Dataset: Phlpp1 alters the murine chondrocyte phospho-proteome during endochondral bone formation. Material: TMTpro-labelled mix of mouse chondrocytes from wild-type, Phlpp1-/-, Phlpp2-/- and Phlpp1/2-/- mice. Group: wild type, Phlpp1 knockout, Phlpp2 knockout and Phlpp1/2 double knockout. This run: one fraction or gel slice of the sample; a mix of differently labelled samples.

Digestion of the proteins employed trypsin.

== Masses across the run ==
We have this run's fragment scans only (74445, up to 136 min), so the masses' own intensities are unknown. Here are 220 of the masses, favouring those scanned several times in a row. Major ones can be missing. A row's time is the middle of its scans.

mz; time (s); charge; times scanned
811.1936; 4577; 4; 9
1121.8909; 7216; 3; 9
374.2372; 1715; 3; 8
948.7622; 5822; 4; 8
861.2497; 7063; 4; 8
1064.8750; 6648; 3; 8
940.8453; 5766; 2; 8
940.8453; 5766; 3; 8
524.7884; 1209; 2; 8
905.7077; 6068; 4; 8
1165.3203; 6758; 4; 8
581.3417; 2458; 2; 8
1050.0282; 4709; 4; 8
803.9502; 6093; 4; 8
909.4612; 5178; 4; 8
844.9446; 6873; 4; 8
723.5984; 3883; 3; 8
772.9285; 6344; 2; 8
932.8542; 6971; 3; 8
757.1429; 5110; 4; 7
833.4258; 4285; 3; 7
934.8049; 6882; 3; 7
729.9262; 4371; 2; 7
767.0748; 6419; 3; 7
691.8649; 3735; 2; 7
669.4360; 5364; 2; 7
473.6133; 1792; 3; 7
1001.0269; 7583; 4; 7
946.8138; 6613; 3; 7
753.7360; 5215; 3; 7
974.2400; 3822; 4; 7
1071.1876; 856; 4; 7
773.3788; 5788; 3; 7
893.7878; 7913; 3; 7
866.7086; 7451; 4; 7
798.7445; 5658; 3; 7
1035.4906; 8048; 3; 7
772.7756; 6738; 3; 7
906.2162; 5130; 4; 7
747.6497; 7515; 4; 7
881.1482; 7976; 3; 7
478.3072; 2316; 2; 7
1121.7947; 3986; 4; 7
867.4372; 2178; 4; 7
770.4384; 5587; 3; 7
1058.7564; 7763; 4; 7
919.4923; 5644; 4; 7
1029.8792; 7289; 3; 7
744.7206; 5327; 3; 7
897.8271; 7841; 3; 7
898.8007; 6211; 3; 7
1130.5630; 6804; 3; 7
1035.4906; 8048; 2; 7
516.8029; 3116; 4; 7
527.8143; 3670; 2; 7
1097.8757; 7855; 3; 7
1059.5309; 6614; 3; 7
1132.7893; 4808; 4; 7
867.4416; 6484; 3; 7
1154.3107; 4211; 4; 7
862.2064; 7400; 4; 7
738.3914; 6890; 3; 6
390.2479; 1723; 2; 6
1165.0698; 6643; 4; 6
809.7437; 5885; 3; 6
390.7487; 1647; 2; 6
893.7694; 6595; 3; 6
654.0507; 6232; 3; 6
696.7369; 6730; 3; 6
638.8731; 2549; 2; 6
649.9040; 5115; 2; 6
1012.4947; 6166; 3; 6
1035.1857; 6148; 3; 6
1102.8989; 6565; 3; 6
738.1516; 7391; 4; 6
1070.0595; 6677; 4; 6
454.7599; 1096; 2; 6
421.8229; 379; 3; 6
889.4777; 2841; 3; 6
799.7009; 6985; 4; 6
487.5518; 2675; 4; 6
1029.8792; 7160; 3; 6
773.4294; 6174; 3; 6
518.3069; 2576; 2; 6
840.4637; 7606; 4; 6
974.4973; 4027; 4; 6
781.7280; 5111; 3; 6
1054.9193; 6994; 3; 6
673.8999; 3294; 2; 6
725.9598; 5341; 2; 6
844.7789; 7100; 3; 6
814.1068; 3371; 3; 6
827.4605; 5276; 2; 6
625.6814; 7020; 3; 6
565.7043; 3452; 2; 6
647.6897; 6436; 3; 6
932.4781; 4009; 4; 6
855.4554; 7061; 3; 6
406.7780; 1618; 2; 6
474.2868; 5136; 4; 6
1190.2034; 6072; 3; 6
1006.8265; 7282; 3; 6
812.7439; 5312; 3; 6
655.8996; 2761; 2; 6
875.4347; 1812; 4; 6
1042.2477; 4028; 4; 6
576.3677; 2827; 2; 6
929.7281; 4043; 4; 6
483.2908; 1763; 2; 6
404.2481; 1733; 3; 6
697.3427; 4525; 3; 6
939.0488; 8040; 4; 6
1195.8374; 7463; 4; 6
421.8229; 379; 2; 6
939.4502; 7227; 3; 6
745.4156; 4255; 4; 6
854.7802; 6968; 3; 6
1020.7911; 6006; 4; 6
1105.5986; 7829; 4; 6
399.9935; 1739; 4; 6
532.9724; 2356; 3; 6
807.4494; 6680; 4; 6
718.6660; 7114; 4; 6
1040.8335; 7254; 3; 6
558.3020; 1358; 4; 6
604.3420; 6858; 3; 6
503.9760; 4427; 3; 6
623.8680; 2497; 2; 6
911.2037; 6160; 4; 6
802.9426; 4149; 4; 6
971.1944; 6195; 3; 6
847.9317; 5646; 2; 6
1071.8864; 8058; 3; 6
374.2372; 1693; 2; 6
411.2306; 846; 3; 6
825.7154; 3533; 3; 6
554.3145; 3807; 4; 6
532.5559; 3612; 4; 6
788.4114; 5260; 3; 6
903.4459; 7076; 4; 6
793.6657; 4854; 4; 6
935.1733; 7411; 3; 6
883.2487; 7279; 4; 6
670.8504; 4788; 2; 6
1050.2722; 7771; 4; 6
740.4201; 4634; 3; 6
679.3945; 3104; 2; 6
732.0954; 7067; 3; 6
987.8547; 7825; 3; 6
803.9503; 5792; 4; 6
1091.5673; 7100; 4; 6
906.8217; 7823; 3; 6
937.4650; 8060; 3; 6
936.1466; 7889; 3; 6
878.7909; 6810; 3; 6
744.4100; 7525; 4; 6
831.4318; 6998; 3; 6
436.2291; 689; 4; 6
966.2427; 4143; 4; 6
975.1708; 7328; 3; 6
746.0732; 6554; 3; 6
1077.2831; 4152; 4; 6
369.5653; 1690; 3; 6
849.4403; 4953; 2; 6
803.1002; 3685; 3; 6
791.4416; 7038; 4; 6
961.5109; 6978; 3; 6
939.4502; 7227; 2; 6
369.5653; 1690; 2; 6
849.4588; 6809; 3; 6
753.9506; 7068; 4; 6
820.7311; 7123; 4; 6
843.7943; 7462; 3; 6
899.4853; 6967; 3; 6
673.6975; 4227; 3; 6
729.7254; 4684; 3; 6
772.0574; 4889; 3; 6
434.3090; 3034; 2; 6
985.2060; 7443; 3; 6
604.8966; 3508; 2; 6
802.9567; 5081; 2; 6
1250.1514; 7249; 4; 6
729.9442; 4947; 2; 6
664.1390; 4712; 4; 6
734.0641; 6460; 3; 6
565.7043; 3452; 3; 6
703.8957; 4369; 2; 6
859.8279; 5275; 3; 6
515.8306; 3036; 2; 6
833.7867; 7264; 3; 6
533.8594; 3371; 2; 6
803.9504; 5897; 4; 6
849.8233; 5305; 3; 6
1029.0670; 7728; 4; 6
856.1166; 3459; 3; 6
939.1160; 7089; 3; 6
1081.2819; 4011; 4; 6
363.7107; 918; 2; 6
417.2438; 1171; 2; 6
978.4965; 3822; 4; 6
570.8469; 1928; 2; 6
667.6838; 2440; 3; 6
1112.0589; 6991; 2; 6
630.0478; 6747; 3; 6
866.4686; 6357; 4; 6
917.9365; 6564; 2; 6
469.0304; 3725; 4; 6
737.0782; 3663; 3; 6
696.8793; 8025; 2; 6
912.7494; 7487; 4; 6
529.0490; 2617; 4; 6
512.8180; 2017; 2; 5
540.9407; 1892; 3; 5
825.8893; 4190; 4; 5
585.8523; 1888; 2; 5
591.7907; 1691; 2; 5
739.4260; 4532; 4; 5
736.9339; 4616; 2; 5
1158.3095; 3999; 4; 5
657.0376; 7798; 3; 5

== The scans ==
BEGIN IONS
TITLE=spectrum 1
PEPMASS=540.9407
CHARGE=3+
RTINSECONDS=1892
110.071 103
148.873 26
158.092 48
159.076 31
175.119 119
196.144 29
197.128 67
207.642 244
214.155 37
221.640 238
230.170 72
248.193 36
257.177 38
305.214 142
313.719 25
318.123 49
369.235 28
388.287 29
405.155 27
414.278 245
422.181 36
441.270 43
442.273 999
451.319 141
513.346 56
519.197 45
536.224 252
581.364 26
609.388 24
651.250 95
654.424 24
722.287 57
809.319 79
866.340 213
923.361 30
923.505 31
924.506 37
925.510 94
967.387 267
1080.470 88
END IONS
Peaks accounted for: y1 at 175.119; y3 at 422.181; y4 at 536.224; y5 at 651.250; y6 at 722.287; y7 at 809.319; y8 at 866.340; y9 at 967.387; y10 at 1080.470; b1 at 442.273; b1++ at 221.640; b3 at 654.424; y1-NH3 at 158.092; y2-NH3 at 318.123; y3-NH3 at 405.155; y4-NH3 at 519.197; b4-H2O++ at 369.235; a1 at 414.278; a2 at 513.346; int. TG at 159.076; immonium H at 110.071; intact tag at 305.214
Best hit: (tmtpro)-HVLTGSADNSC(cam)R
Estimated confidence: 99%
From: Eukaryotic translation initiation factor 3 subunit I (Eif3i, Q9QZD9)

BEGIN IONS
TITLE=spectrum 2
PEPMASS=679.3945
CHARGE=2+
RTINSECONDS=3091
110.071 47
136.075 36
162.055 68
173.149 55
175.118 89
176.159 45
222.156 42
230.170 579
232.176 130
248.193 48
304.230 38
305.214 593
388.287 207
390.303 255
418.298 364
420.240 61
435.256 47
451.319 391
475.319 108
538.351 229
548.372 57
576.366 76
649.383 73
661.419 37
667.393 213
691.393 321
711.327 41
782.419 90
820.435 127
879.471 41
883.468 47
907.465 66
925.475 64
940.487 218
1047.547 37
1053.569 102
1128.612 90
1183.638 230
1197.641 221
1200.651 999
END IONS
Peaks accounted for: y1 at 451.319; y2 at 538.351; y3 at 667.393; y4 at 782.419; y5 at 883.468; y6 at 940.487; b1 at 418.298; b2 at 475.319; b3 at 576.366; b4 at 691.393; b5 at 820.435; b6 at 907.465; y3-H2O at 649.383; a1 at 390.303; a3 at 548.372; a6 at 879.471; intact tag at 305.214
Best hit: (tmtpro)-LGTDESK(tmtpro)
Estimated confidence: 99%
From: Annexin A11 (Anxa11, P97384)

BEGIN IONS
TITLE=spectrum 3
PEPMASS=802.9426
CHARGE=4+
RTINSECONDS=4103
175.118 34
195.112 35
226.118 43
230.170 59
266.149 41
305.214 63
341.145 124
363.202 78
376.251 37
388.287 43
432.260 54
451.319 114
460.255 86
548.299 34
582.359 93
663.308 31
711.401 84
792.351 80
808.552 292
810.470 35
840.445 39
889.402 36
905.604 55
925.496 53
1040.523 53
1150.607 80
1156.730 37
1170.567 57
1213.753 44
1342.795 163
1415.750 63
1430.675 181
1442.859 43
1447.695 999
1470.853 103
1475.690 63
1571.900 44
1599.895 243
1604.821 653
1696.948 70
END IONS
Peaks accounted for: y1 at 451.319; y2 at 582.359; y3 at 711.401; y4 at 810.470; y5 at 925.496; y7 at 1150.607; y10 at 1415.750; b1 at 376.251; b2 at 808.552; b3 at 905.604; b6 at 1156.730; b7 at 1213.753; b8 at 1342.795; b9 at 1470.853; b10 at 1599.895; b11 at 1696.948; a9 at 1442.859; a10 at 1571.900; int. PPA at 266.149; int. PQD at 341.145; int. PPPA at 363.202; int. PPPPA at 460.255; intact tag at 305.214
Best hit: (tmtpro)-AK(tmtpro)PPPGGEQEPPPPAPQDVEMK(tmtpro)
Estimated confidence: 99%
From: 26S proteasome non-ATPase regulatory subunit 3 (Psmd3, P14685)

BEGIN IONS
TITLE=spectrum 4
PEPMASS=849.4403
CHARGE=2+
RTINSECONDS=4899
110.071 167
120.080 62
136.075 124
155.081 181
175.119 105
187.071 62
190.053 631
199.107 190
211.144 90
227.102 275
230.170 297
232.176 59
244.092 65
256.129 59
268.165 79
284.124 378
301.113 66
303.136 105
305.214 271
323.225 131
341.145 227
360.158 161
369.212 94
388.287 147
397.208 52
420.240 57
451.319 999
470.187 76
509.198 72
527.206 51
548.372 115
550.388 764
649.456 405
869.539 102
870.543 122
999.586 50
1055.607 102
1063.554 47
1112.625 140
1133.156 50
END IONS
Peaks accounted for: y1 at 451.319; y2 at 550.388; y3 at 649.456; y5 at 869.539; y7 at 1055.607; y8 at 1112.625; b1 at 190.053; b2 at 303.136; b3 at 360.158; int. GP at 155.081; int. EG at 187.071; int. PE-CO at 199.107; int. PE at 227.102; int. EGG at 244.092; int. LGP at 268.165; int. GPE at 284.124; int. GGEG at 301.113; int. GPEG at 341.145; int. LGPE at 397.208; int. PEGGE at 470.187; int. PEGGEG at 527.206; immonium Y at 136.075; intact tag at 305.214
Best hit: (ac)-M(ox)LGPEGGEGYVVK(tmtpro)
Estimated confidence: 99%
From: Heterogeneous nuclear ribonucleoprotein F (Hnrnpf, Q9Z2X1)

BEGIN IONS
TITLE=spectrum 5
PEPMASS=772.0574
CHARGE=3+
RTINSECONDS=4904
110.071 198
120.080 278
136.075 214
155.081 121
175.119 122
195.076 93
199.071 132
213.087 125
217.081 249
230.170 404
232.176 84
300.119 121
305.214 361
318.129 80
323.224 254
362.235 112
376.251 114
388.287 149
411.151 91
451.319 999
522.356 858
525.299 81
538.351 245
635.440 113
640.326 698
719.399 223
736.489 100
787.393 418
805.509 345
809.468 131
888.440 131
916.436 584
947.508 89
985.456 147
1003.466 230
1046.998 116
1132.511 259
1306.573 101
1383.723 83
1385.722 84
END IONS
Peaks accounted for: y1 at 451.319; y2 at 522.356; y3 at 635.440; y4 at 736.489; b1 at 362.235; b2 at 525.299; b3 at 640.326; b4 at 787.393; b5 at 916.436; b6 at 1003.466; b7 at 1132.511; b6-H2O at 985.456; a5 at 888.440; int. ES-H2O at 199.071; int. ES at 217.081; int. SET-H2O at 300.119; int. SET at 318.129; immonium F at 120.080; immonium Y at 136.075; intact tag at 305.214
Best hit: (tmtpro)-GYDFESETDTETIAK(tmtpro)
Estimated confidence: 99%
From: Glutamine--fructose-6-phosphate aminotransferase [isomerizing] 1 (Gfpt1, P47856)

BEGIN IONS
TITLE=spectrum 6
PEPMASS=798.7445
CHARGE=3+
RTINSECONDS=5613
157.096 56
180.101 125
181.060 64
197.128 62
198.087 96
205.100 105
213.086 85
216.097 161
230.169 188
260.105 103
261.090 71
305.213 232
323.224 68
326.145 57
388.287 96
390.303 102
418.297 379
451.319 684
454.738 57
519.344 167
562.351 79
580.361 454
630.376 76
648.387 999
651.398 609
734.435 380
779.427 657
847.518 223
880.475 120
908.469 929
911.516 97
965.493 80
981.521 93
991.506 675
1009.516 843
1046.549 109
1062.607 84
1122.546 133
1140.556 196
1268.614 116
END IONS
Peaks accounted for: y1 at 451.319; y2 at 580.361; y3 at 651.398; y5 at 911.516; b1 at 418.297; b2 at 519.344; b3 at 648.387; b4 at 779.427; b5 at 908.469; b6 at 1009.516; b7 at 1140.556; b8 at 1268.614; y2-H2O at 562.351; y4-CH4SO at 734.435; y5-CH4SO at 847.518; y7-CH4SO at 1062.607; b3-H2O at 630.376; b6-H2O at 991.506; b7-H2O at 1122.546; a1 at 390.303; a5 at 880.475; a6 at 981.521; int. QS-H2O at 198.087; int. QS at 216.097; int. MQ at 260.105; int. EM at 261.090; intact tag at 305.213
Best hit: (tmtpro)-LTEMETMQSQLM(ox)AEK(tmtpro)
Estimated confidence: 99%
From: Myosin-9 (Myh9, Q8VDD5)

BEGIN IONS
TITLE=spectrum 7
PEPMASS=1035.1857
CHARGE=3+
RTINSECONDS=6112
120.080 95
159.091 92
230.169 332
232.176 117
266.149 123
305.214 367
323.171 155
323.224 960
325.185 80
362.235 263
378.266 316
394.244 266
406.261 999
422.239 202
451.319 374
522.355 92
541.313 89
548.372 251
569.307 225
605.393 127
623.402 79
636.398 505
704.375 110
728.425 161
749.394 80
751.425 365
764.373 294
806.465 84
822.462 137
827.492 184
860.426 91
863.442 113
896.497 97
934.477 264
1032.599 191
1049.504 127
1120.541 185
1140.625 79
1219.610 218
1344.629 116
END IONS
Peaks accounted for: y1 at 451.319; y2 at 522.355; y3 at 623.402; y6 at 896.497; y8 at 1140.625; b5 at 764.373; b6 at 863.442; b7 at 934.477; b8 at 1049.504; b9 at 1120.541; b10 at 1219.610; y3-H2O at 605.393; intact tag at 305.214
Best hit: (tmtpro)-AEGSDVAN(deam)AVLDGADC(cam)IMLSGETAK(tmtpro)
Estimated confidence: 90%
From: Pyruvate kinase PKM (Pkm, P52480)

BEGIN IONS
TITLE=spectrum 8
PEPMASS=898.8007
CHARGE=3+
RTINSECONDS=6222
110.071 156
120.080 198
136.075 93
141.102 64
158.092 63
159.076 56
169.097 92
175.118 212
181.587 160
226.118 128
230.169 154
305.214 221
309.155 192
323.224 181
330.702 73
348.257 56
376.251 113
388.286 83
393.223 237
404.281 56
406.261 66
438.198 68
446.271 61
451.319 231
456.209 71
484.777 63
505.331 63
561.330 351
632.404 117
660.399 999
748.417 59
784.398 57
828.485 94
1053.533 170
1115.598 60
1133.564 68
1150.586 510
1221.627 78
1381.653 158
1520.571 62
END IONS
Peaks accounted for: y1 at 175.118; y3 at 393.223; y6 at 784.398; y9 at 1053.533; y10 at 1150.586; y11 at 1221.627; y12 at 1381.653; b1 at 376.251; b3 at 561.330; b4 at 660.399; b6 at 828.485; b9 at 1115.598; y1-NH3 at 158.092; y10-NH3 at 1133.564; a1 at 348.257; a4 at 632.404; int. PA-CO at 141.102; int. GT at 159.076; int. PA at 169.097; int. PAG at 226.118; int. PAGTE at 456.209; immonium F at 120.080; immonium Y at 136.075; intact tag at 305.214
Best hit: (tmtpro)-AANVPAGTEVVC(cam)APPTAYIDFAR
Estimated confidence: 99%
From: Triosephosphate isomerase (Tpi1, P17751)

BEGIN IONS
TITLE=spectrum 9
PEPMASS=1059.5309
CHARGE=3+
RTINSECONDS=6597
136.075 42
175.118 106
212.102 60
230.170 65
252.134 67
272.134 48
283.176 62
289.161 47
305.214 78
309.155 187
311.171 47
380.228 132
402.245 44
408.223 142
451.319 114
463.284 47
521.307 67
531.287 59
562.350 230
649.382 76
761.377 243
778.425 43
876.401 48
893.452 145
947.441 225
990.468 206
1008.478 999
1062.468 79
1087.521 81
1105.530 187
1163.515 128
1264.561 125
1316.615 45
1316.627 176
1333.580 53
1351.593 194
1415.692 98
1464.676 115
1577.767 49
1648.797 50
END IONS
Peaks accounted for: y1 at 175.118; y2 at 289.161; y3 at 402.245; y4 at 531.287; y6 at 761.377; y7 at 876.401; y8 at 947.441; y9 at 1062.468; y10 at 1163.515; y11 at 1264.561; y12 at 1351.593; y13 at 1464.676; y14 at 1577.767; y15 at 1648.797; b2 at 463.284; b3 at 562.350; b4 at 649.382; b5 at 778.425; b6 at 893.452; b7 at 1008.478; b8 at 1105.530; b11 at 1316.627; b12 at 1415.692; y2-NH3 at 272.134; y12-H2O at 1333.580; b7-H2O at 990.468; b8-H2O at 1087.521; int. PGG at 212.102; int. PPG at 252.134; int. PPGG at 309.155; int. PGGV at 311.171; int. PPGGV at 408.223; int. PPGGVI at 521.307; intact tag at 305.214
Best hit: (tmtpro)-GTVSEDDPPGGVIAILSTTDADTEEINR
Estimated confidence: 99%
From: FAT atypical cadherin 1 (Fat1, A0A1L1SQU7)

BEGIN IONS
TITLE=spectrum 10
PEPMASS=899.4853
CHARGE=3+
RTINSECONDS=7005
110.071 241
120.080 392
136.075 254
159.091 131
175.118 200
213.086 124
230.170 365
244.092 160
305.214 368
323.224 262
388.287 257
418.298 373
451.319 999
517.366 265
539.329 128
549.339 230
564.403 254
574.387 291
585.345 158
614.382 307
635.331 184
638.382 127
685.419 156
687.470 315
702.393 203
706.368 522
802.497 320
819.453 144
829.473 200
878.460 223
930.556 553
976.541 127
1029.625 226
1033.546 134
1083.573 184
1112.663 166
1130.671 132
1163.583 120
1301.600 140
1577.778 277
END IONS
Peaks accounted for: y1 at 451.319; y2 at 614.382; y3 at 685.419; y5 at 829.473; y6 at 976.541; b1 at 418.298; b2 at 517.366; b3 at 574.387; b4 at 687.470; b5 at 802.497; b6 at 930.556; b7 at 1029.625; b8 at 1130.671; b8-H2O at 1112.663; int. DQ at 244.092; immonium F at 120.080; immonium Y at 136.075; intact tag at 305.214
Best hit: (tmtpro)-IVGLDQVTGMTETAFGSAYK(tmtpro)
Estimated confidence: 99%
From: Myosin-10 (Myh10, Q61879)

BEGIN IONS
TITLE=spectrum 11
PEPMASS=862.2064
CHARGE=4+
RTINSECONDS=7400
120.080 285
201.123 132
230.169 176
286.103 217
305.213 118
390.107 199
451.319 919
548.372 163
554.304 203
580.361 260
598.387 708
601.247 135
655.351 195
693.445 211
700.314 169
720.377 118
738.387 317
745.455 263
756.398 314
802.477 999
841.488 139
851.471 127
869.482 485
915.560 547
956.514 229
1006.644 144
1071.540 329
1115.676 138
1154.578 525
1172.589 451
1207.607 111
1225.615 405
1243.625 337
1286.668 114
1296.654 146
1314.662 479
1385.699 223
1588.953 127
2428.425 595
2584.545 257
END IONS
Peaks accounted for: y1 at 451.319; y2 at 598.387; y3 at 745.455; y4 at 802.477; y5 at 915.560; y7 at 1115.676; b6 at 554.304; b7 at 655.351; b8 at 756.398; b9 at 869.482; b10 at 956.514; b11 at 1071.540; b12 at 1172.589; b13 at 1243.625; b14 at 1314.662; b15 at 1385.699; b8-H2O at 738.387; b9-H2O at 851.471; b12-H2O at 1154.578; b13-H2O at 1225.615; b14-H2O at 1296.654; a9 at 841.488; a14 at 1286.668; int. LS at 201.123; immonium F at 120.080; intact tag at 305.213
Best hit: RTGPAATTLSDTAAAESLVDSSEVTVIGFFK(tmtpro)
Estimated confidence: 99%
From: Protein disulfide-isomerase (P4hb, P09103)

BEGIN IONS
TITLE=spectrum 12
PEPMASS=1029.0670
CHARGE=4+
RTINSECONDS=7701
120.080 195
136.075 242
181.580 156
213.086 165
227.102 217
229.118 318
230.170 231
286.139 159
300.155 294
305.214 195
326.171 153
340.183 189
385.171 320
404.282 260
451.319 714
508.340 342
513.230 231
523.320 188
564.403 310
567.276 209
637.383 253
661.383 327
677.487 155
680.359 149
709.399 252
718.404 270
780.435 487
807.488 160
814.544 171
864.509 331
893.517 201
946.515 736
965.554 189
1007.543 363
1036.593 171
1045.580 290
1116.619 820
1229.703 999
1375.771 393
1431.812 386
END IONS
Peaks accounted for: y1 at 451.319; y2 at 508.340; y3 at 637.383; y5 at 807.488; y6 at 864.509; y7 at 965.554; y8 at 1036.593; y11 at 1375.771; b4 at 661.383; b5 at 718.404; b7 at 946.515; b8 at 1045.580; b9 at 1116.619; b10 at 1229.703; int. PE at 227.102; int. LD at 229.118; int. GLD at 286.139; int. EGI at 300.155; int. PTGE at 385.171; int. PGVSGD at 513.230; intact tag at 305.214
Best hit: (tmtpro)-GEGIGLDVALPTGEVTLPGVSGDVSLPEIATGGLEGK(tmtpro)
Estimated confidence: 90%
From: AHNAK nucleoprotein (Ahnak, E9Q616)

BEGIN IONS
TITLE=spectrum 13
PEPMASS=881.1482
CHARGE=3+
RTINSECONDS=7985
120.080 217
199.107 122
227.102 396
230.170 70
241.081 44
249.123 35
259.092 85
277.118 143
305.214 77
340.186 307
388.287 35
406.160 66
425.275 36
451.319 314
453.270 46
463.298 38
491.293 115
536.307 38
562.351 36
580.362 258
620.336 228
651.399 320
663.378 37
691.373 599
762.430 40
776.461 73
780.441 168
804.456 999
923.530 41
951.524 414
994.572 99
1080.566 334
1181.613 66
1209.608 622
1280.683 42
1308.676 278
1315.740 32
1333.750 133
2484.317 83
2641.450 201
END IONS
Peaks accounted for: y1 at 451.319; y2 at 580.362; y3 at 651.399; y4 at 780.441; y6 at 994.572; y9 at 1333.750; b1 at 491.293; b2 at 620.336; b3 at 691.373; b4 at 804.456; b5 at 951.524; b6 at 1080.566; b7 at 1209.608; b8 at 1308.676; y2-H2O at 562.351; y4-H2O at 762.430; y9-H2O at 1315.740; a1 at 463.298; a3 at 663.378; a4 at 776.461; a5 at 923.530; a7 at 1181.613; a8 at 1280.683; int. PE-CO at 199.107; int. PE at 227.102; int. EE-H2O at 241.081; int. FE-CO at 249.123; int. EE at 259.092; int. FE at 277.118; int. PEL at 340.186; int. FEE at 406.160; int. PELL at 453.270; immonium F at 120.080; intact tag at 305.214
Best hit: (tmtpro)-WEALFEEVPELLTEAEK(tmtpro)
Estimated confidence: 99%
From: Bifunctional purine biosynthesis protein ATIC (Atic, Q9CWJ9)

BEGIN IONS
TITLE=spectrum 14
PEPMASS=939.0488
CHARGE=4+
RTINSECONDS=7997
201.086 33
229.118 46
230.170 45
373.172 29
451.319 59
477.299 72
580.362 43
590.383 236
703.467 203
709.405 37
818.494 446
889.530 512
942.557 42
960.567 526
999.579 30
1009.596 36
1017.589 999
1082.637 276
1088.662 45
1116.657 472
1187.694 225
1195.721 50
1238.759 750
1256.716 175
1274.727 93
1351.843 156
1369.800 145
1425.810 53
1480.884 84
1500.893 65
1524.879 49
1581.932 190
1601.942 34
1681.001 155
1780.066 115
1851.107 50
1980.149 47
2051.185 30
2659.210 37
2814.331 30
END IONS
Peaks accounted for: y1 at 451.319; y2 at 580.362; y3 at 709.405; y5 at 1238.759; y6 at 1351.843; y7 at 1480.884; y8 at 1581.932; y9 at 1681.001; y10 at 1780.066; y11 at 1851.107; y12 at 1980.149; y13 at 2051.185; b2 at 477.299; b3 at 590.383; b4 at 703.467; b5 at 818.494; b6 at 889.530; b7 at 960.567; b8 at 1017.589; b9 at 1116.657; b10 at 1187.694; b11 at 1274.727; b13 at 1500.893; b14 at 1601.942; b7-H2O at 942.557; b8-H2O at 999.579; b11-H2O at 1256.716; b12-H2O at 1369.800; a9 at 1088.662; int. AE at 201.086; int. LD at 229.118; int. TAEA at 373.172
Best hit: (tmtpro)-TALLDAAGVASLLTTAEAVVTEIPK(tmtpro)EEK(tmtpro)
Estimated confidence: 99%
From: 60 kDa heat shock protein, mitochondrial (Hspd1, P63038)

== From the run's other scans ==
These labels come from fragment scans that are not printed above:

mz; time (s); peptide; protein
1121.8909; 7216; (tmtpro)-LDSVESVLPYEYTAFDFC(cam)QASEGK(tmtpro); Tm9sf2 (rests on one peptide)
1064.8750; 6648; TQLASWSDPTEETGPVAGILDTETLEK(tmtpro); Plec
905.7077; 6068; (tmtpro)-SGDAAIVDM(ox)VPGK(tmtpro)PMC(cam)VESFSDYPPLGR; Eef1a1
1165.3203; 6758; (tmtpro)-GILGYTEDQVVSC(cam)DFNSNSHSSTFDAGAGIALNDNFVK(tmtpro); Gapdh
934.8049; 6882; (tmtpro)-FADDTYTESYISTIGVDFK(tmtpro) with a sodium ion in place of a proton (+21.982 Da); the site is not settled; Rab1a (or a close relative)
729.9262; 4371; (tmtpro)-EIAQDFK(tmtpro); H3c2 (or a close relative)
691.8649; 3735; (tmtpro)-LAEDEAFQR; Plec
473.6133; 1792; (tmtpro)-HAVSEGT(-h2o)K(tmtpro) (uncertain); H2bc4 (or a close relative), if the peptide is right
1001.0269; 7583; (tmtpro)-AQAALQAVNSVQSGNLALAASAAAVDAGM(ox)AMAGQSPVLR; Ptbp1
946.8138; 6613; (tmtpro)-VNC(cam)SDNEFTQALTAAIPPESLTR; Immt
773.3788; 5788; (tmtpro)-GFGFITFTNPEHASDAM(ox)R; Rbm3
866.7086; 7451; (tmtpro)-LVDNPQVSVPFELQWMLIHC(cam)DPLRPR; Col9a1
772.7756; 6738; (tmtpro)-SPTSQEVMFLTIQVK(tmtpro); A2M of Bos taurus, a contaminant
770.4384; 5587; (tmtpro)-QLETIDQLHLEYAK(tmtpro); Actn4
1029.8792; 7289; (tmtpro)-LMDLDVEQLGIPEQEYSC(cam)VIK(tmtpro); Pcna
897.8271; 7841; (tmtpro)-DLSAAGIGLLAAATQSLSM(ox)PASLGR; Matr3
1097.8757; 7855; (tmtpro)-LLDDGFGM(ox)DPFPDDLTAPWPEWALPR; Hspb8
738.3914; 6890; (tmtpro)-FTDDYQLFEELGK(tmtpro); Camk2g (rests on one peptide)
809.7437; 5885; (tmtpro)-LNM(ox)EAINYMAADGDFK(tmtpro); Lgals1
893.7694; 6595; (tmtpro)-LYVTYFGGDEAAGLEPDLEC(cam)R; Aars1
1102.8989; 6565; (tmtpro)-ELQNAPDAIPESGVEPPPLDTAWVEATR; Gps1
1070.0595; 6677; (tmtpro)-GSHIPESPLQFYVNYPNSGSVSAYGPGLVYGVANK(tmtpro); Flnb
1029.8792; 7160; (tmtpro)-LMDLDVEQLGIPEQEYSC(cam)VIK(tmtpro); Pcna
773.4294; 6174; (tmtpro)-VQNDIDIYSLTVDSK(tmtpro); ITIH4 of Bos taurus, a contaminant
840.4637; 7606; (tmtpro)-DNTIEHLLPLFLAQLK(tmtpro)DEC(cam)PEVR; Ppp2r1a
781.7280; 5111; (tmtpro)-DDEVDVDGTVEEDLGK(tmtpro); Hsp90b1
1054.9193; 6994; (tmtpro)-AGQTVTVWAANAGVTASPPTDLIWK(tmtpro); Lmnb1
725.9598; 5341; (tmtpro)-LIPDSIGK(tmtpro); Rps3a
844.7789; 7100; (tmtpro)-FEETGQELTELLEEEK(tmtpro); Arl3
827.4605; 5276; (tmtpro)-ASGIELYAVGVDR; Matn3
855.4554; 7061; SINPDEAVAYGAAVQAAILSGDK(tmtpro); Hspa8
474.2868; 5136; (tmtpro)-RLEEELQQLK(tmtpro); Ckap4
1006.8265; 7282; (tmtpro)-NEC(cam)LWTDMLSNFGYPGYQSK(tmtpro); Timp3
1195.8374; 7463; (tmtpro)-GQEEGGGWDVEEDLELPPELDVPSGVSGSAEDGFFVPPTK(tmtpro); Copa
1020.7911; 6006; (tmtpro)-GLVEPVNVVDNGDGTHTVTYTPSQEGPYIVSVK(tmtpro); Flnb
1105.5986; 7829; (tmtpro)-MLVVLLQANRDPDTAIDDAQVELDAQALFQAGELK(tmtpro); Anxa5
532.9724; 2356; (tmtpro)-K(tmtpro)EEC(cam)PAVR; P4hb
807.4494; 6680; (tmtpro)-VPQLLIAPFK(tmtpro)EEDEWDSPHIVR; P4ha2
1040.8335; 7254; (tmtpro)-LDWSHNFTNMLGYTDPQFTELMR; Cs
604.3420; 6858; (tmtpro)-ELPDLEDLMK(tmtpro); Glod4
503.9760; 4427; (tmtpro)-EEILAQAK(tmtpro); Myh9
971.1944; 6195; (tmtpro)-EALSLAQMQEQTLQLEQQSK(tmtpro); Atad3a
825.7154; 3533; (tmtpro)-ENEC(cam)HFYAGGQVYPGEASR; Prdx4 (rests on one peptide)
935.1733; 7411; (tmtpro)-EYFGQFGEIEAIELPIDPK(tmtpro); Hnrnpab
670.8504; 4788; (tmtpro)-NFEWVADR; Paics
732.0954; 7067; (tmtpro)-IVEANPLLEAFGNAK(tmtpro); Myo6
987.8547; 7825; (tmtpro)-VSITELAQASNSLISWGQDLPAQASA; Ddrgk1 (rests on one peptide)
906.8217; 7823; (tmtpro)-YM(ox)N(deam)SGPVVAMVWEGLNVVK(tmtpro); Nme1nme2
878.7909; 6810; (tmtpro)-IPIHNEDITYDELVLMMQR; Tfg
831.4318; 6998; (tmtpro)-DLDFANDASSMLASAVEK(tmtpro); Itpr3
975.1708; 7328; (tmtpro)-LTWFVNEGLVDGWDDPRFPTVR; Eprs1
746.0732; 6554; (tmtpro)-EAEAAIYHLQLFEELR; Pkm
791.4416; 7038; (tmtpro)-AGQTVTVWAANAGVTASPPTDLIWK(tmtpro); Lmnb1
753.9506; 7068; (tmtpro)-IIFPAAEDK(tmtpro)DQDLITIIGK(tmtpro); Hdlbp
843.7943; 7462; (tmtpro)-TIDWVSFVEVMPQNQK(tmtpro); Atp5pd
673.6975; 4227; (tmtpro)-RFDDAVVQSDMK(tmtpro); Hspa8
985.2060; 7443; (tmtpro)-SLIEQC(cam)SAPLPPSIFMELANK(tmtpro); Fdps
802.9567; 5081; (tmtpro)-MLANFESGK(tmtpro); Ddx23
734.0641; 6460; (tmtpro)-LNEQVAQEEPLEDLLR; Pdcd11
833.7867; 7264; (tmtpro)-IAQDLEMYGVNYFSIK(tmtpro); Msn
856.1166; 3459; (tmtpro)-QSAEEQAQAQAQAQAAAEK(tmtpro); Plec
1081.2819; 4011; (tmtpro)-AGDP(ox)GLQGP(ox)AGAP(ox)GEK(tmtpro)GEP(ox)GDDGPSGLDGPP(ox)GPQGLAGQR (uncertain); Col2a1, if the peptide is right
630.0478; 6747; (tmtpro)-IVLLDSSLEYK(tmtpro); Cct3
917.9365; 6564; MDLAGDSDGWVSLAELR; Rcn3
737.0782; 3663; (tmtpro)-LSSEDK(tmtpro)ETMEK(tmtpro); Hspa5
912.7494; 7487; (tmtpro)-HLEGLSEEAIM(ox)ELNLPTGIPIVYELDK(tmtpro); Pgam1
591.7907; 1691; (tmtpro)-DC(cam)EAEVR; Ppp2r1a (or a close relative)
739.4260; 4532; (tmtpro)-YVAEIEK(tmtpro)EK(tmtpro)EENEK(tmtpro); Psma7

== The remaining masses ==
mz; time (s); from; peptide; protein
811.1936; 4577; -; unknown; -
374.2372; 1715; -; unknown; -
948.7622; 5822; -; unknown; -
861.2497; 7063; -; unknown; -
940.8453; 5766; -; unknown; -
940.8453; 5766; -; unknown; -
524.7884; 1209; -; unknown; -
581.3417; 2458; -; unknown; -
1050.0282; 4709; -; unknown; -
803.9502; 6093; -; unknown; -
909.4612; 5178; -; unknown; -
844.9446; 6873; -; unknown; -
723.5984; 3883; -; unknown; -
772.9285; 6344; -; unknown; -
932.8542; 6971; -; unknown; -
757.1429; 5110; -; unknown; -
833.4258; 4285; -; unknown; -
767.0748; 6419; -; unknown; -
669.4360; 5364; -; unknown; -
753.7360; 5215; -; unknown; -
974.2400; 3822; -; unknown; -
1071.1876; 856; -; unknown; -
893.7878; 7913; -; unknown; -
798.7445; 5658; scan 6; (tmtpro)-LTEMETMQSQLM(ox)AEK(tmtpro); Myh9
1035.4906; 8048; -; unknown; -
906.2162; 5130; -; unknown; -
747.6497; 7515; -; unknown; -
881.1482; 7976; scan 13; (tmtpro)-WEALFEEVPELLTEAEK(tmtpro); Atic
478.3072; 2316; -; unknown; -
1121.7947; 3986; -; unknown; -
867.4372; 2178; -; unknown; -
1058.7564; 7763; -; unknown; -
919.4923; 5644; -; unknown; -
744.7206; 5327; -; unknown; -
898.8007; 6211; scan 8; (tmtpro)-AANVPAGTEVVC(cam)APPTAYIDFAR; Tpi1
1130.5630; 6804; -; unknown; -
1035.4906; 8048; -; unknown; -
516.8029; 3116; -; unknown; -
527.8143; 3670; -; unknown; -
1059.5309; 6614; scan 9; (tmtpro)-GTVSEDDPPGGVIAILSTTDADTEEINR; Fat1
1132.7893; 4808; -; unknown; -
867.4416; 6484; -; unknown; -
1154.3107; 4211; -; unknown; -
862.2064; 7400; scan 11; RTGPAATTLSDTAAAESLVDSSEVTVIGFFK(tmtpro); P4hb
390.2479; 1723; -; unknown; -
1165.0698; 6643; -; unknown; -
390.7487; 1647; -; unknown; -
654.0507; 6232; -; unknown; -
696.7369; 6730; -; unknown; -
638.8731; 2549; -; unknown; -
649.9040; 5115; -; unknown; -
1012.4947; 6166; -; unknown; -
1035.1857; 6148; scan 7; (tmtpro)-AEGSDVAN(deam)AVLDGADC(cam)IMLSGETAK(tmtpro); Pkm
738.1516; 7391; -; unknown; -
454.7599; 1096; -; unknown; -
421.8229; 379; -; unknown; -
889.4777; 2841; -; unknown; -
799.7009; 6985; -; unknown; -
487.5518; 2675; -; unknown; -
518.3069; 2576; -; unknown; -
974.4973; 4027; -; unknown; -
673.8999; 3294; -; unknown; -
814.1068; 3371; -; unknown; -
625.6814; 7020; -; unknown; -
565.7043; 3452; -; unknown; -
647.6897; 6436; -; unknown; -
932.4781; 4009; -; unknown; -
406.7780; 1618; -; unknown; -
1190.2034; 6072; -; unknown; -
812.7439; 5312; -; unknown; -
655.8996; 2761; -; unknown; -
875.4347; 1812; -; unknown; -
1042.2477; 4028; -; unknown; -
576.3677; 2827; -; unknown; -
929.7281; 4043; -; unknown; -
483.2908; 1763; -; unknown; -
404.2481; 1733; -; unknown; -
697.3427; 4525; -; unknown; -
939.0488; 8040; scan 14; (tmtpro)-TALLDAAGVASLLTTAEAVVTEIPK(tmtpro)EEK(tmtpro); Hspd1
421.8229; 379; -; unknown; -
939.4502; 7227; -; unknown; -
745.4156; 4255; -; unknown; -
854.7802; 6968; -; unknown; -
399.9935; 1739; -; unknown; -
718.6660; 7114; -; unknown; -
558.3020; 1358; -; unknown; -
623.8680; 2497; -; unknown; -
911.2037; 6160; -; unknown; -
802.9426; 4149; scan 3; (tmtpro)-AK(tmtpro)PPPGGEQEPPPPAPQDVEMK(tmtpro); Psmd3
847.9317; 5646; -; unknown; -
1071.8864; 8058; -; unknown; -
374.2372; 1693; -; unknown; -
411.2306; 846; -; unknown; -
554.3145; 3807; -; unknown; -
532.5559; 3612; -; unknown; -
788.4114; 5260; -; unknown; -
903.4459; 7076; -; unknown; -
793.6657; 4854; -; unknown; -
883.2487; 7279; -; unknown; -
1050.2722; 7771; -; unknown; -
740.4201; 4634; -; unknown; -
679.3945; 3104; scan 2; (tmtpro)-LGTDESK(tmtpro); Anxa11
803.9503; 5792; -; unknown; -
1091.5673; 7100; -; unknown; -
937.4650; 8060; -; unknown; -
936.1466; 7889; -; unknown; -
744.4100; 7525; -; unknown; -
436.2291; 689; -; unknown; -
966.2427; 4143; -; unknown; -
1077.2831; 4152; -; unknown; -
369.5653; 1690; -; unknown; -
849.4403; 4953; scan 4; (ac)-M(ox)LGPEGGEGYVVK(tmtpro); Hnrnpf
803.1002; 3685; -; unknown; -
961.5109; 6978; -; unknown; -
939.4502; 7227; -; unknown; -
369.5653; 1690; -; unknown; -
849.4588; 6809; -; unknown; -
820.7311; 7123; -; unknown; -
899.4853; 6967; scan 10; (tmtpro)-IVGLDQVTGMTETAFGSAYK(tmtpro); Myh10
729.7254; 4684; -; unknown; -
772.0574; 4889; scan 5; (tmtpro)-GYDFESETDTETIAK(tmtpro); Gfpt1
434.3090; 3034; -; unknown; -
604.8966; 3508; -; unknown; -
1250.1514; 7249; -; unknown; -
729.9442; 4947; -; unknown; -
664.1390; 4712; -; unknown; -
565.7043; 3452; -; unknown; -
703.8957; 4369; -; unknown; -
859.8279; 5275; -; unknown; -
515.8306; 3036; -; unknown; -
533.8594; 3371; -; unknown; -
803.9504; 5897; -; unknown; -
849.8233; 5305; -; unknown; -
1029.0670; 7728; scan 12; (tmtpro)-GEGIGLDVALPTGEVTLPGVSGDVSLPEIATGGLEGK(tmtpro); Ahnak
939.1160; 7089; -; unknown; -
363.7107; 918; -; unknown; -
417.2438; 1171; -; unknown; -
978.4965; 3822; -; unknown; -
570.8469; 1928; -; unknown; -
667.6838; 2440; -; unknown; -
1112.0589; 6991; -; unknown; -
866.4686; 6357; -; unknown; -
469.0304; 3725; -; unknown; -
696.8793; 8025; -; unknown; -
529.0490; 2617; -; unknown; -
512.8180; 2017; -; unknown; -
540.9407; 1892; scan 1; (tmtpro)-HVLTGSADNSC(cam)R; Eif3i
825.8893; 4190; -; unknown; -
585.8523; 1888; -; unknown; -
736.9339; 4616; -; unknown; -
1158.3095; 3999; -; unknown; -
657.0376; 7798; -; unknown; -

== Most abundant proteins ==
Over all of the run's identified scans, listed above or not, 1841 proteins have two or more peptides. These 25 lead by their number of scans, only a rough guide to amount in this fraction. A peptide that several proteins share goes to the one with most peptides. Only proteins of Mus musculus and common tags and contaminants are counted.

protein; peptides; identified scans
Alpha-enolase (Eno1, P17182); 18; 187
Collagen alpha-1(II) chain (Col2a1, P28481); 36; 167
AHNAK nucleoprotein (Ahnak, E9Q616); 54; 159
Glyceraldehyde-3-phosphate dehydrogenase (Gapdh, P16858); 17; 159
Vimentin (Vim, P20152); 20; 154
Heat shock protein HSP 90-beta (Hsp90ab1, P11499); 26; 153
Albumin (ALB, P02769, Bos taurus), a common contaminant; 19; 144
Elongation factor 1-alpha 1 (Eef1a1, P10126); 20; 143
Pyruvate kinase PKM (Pkm, P52480); 21; 140
Actin, cytoplasmic 2 (Actg1, P63260); 16; 137
Collagen alpha-3(VI) chain (Col6a3, E9PWQ3); 39; 134
Plectin (Plec, Q9QXS1); 46; 124
Heat shock cognate 71 kDa protein (Hspa8, P63017); 24; 123
Phosphoglycerate kinase 1 (Pgk1, P09411); 13; 101
Nucleolin (Ncl, P09405); 18; 95
Endoplasmic reticulum chaperone BiP (Hspa5, P20029); 16; 95
Tubulin alpha-1B chain (Tuba1b, P05213) (or a close relative); 10; 94
Myosin-9 (Myh9, Q8VDD5); 33; 90
Elongation factor 2 (Eef2, P58252); 22; 89
Alpha-2-macroglobulin (A2M, Q7SIH1, Bos taurus), a common contaminant; 20; 88
Filamin-B (Flnb, Q80X90); 25; 87
Protein disulfide-isomerase A3 (Pdia3, P27773); 16; 86
Protein disulfide-isomerase (P4hb, P09103); 15; 86
Endoplasmin (Hsp90b1, P08113); 20; 85
Serpin H1 (Serpinh1, P19324); 18; 85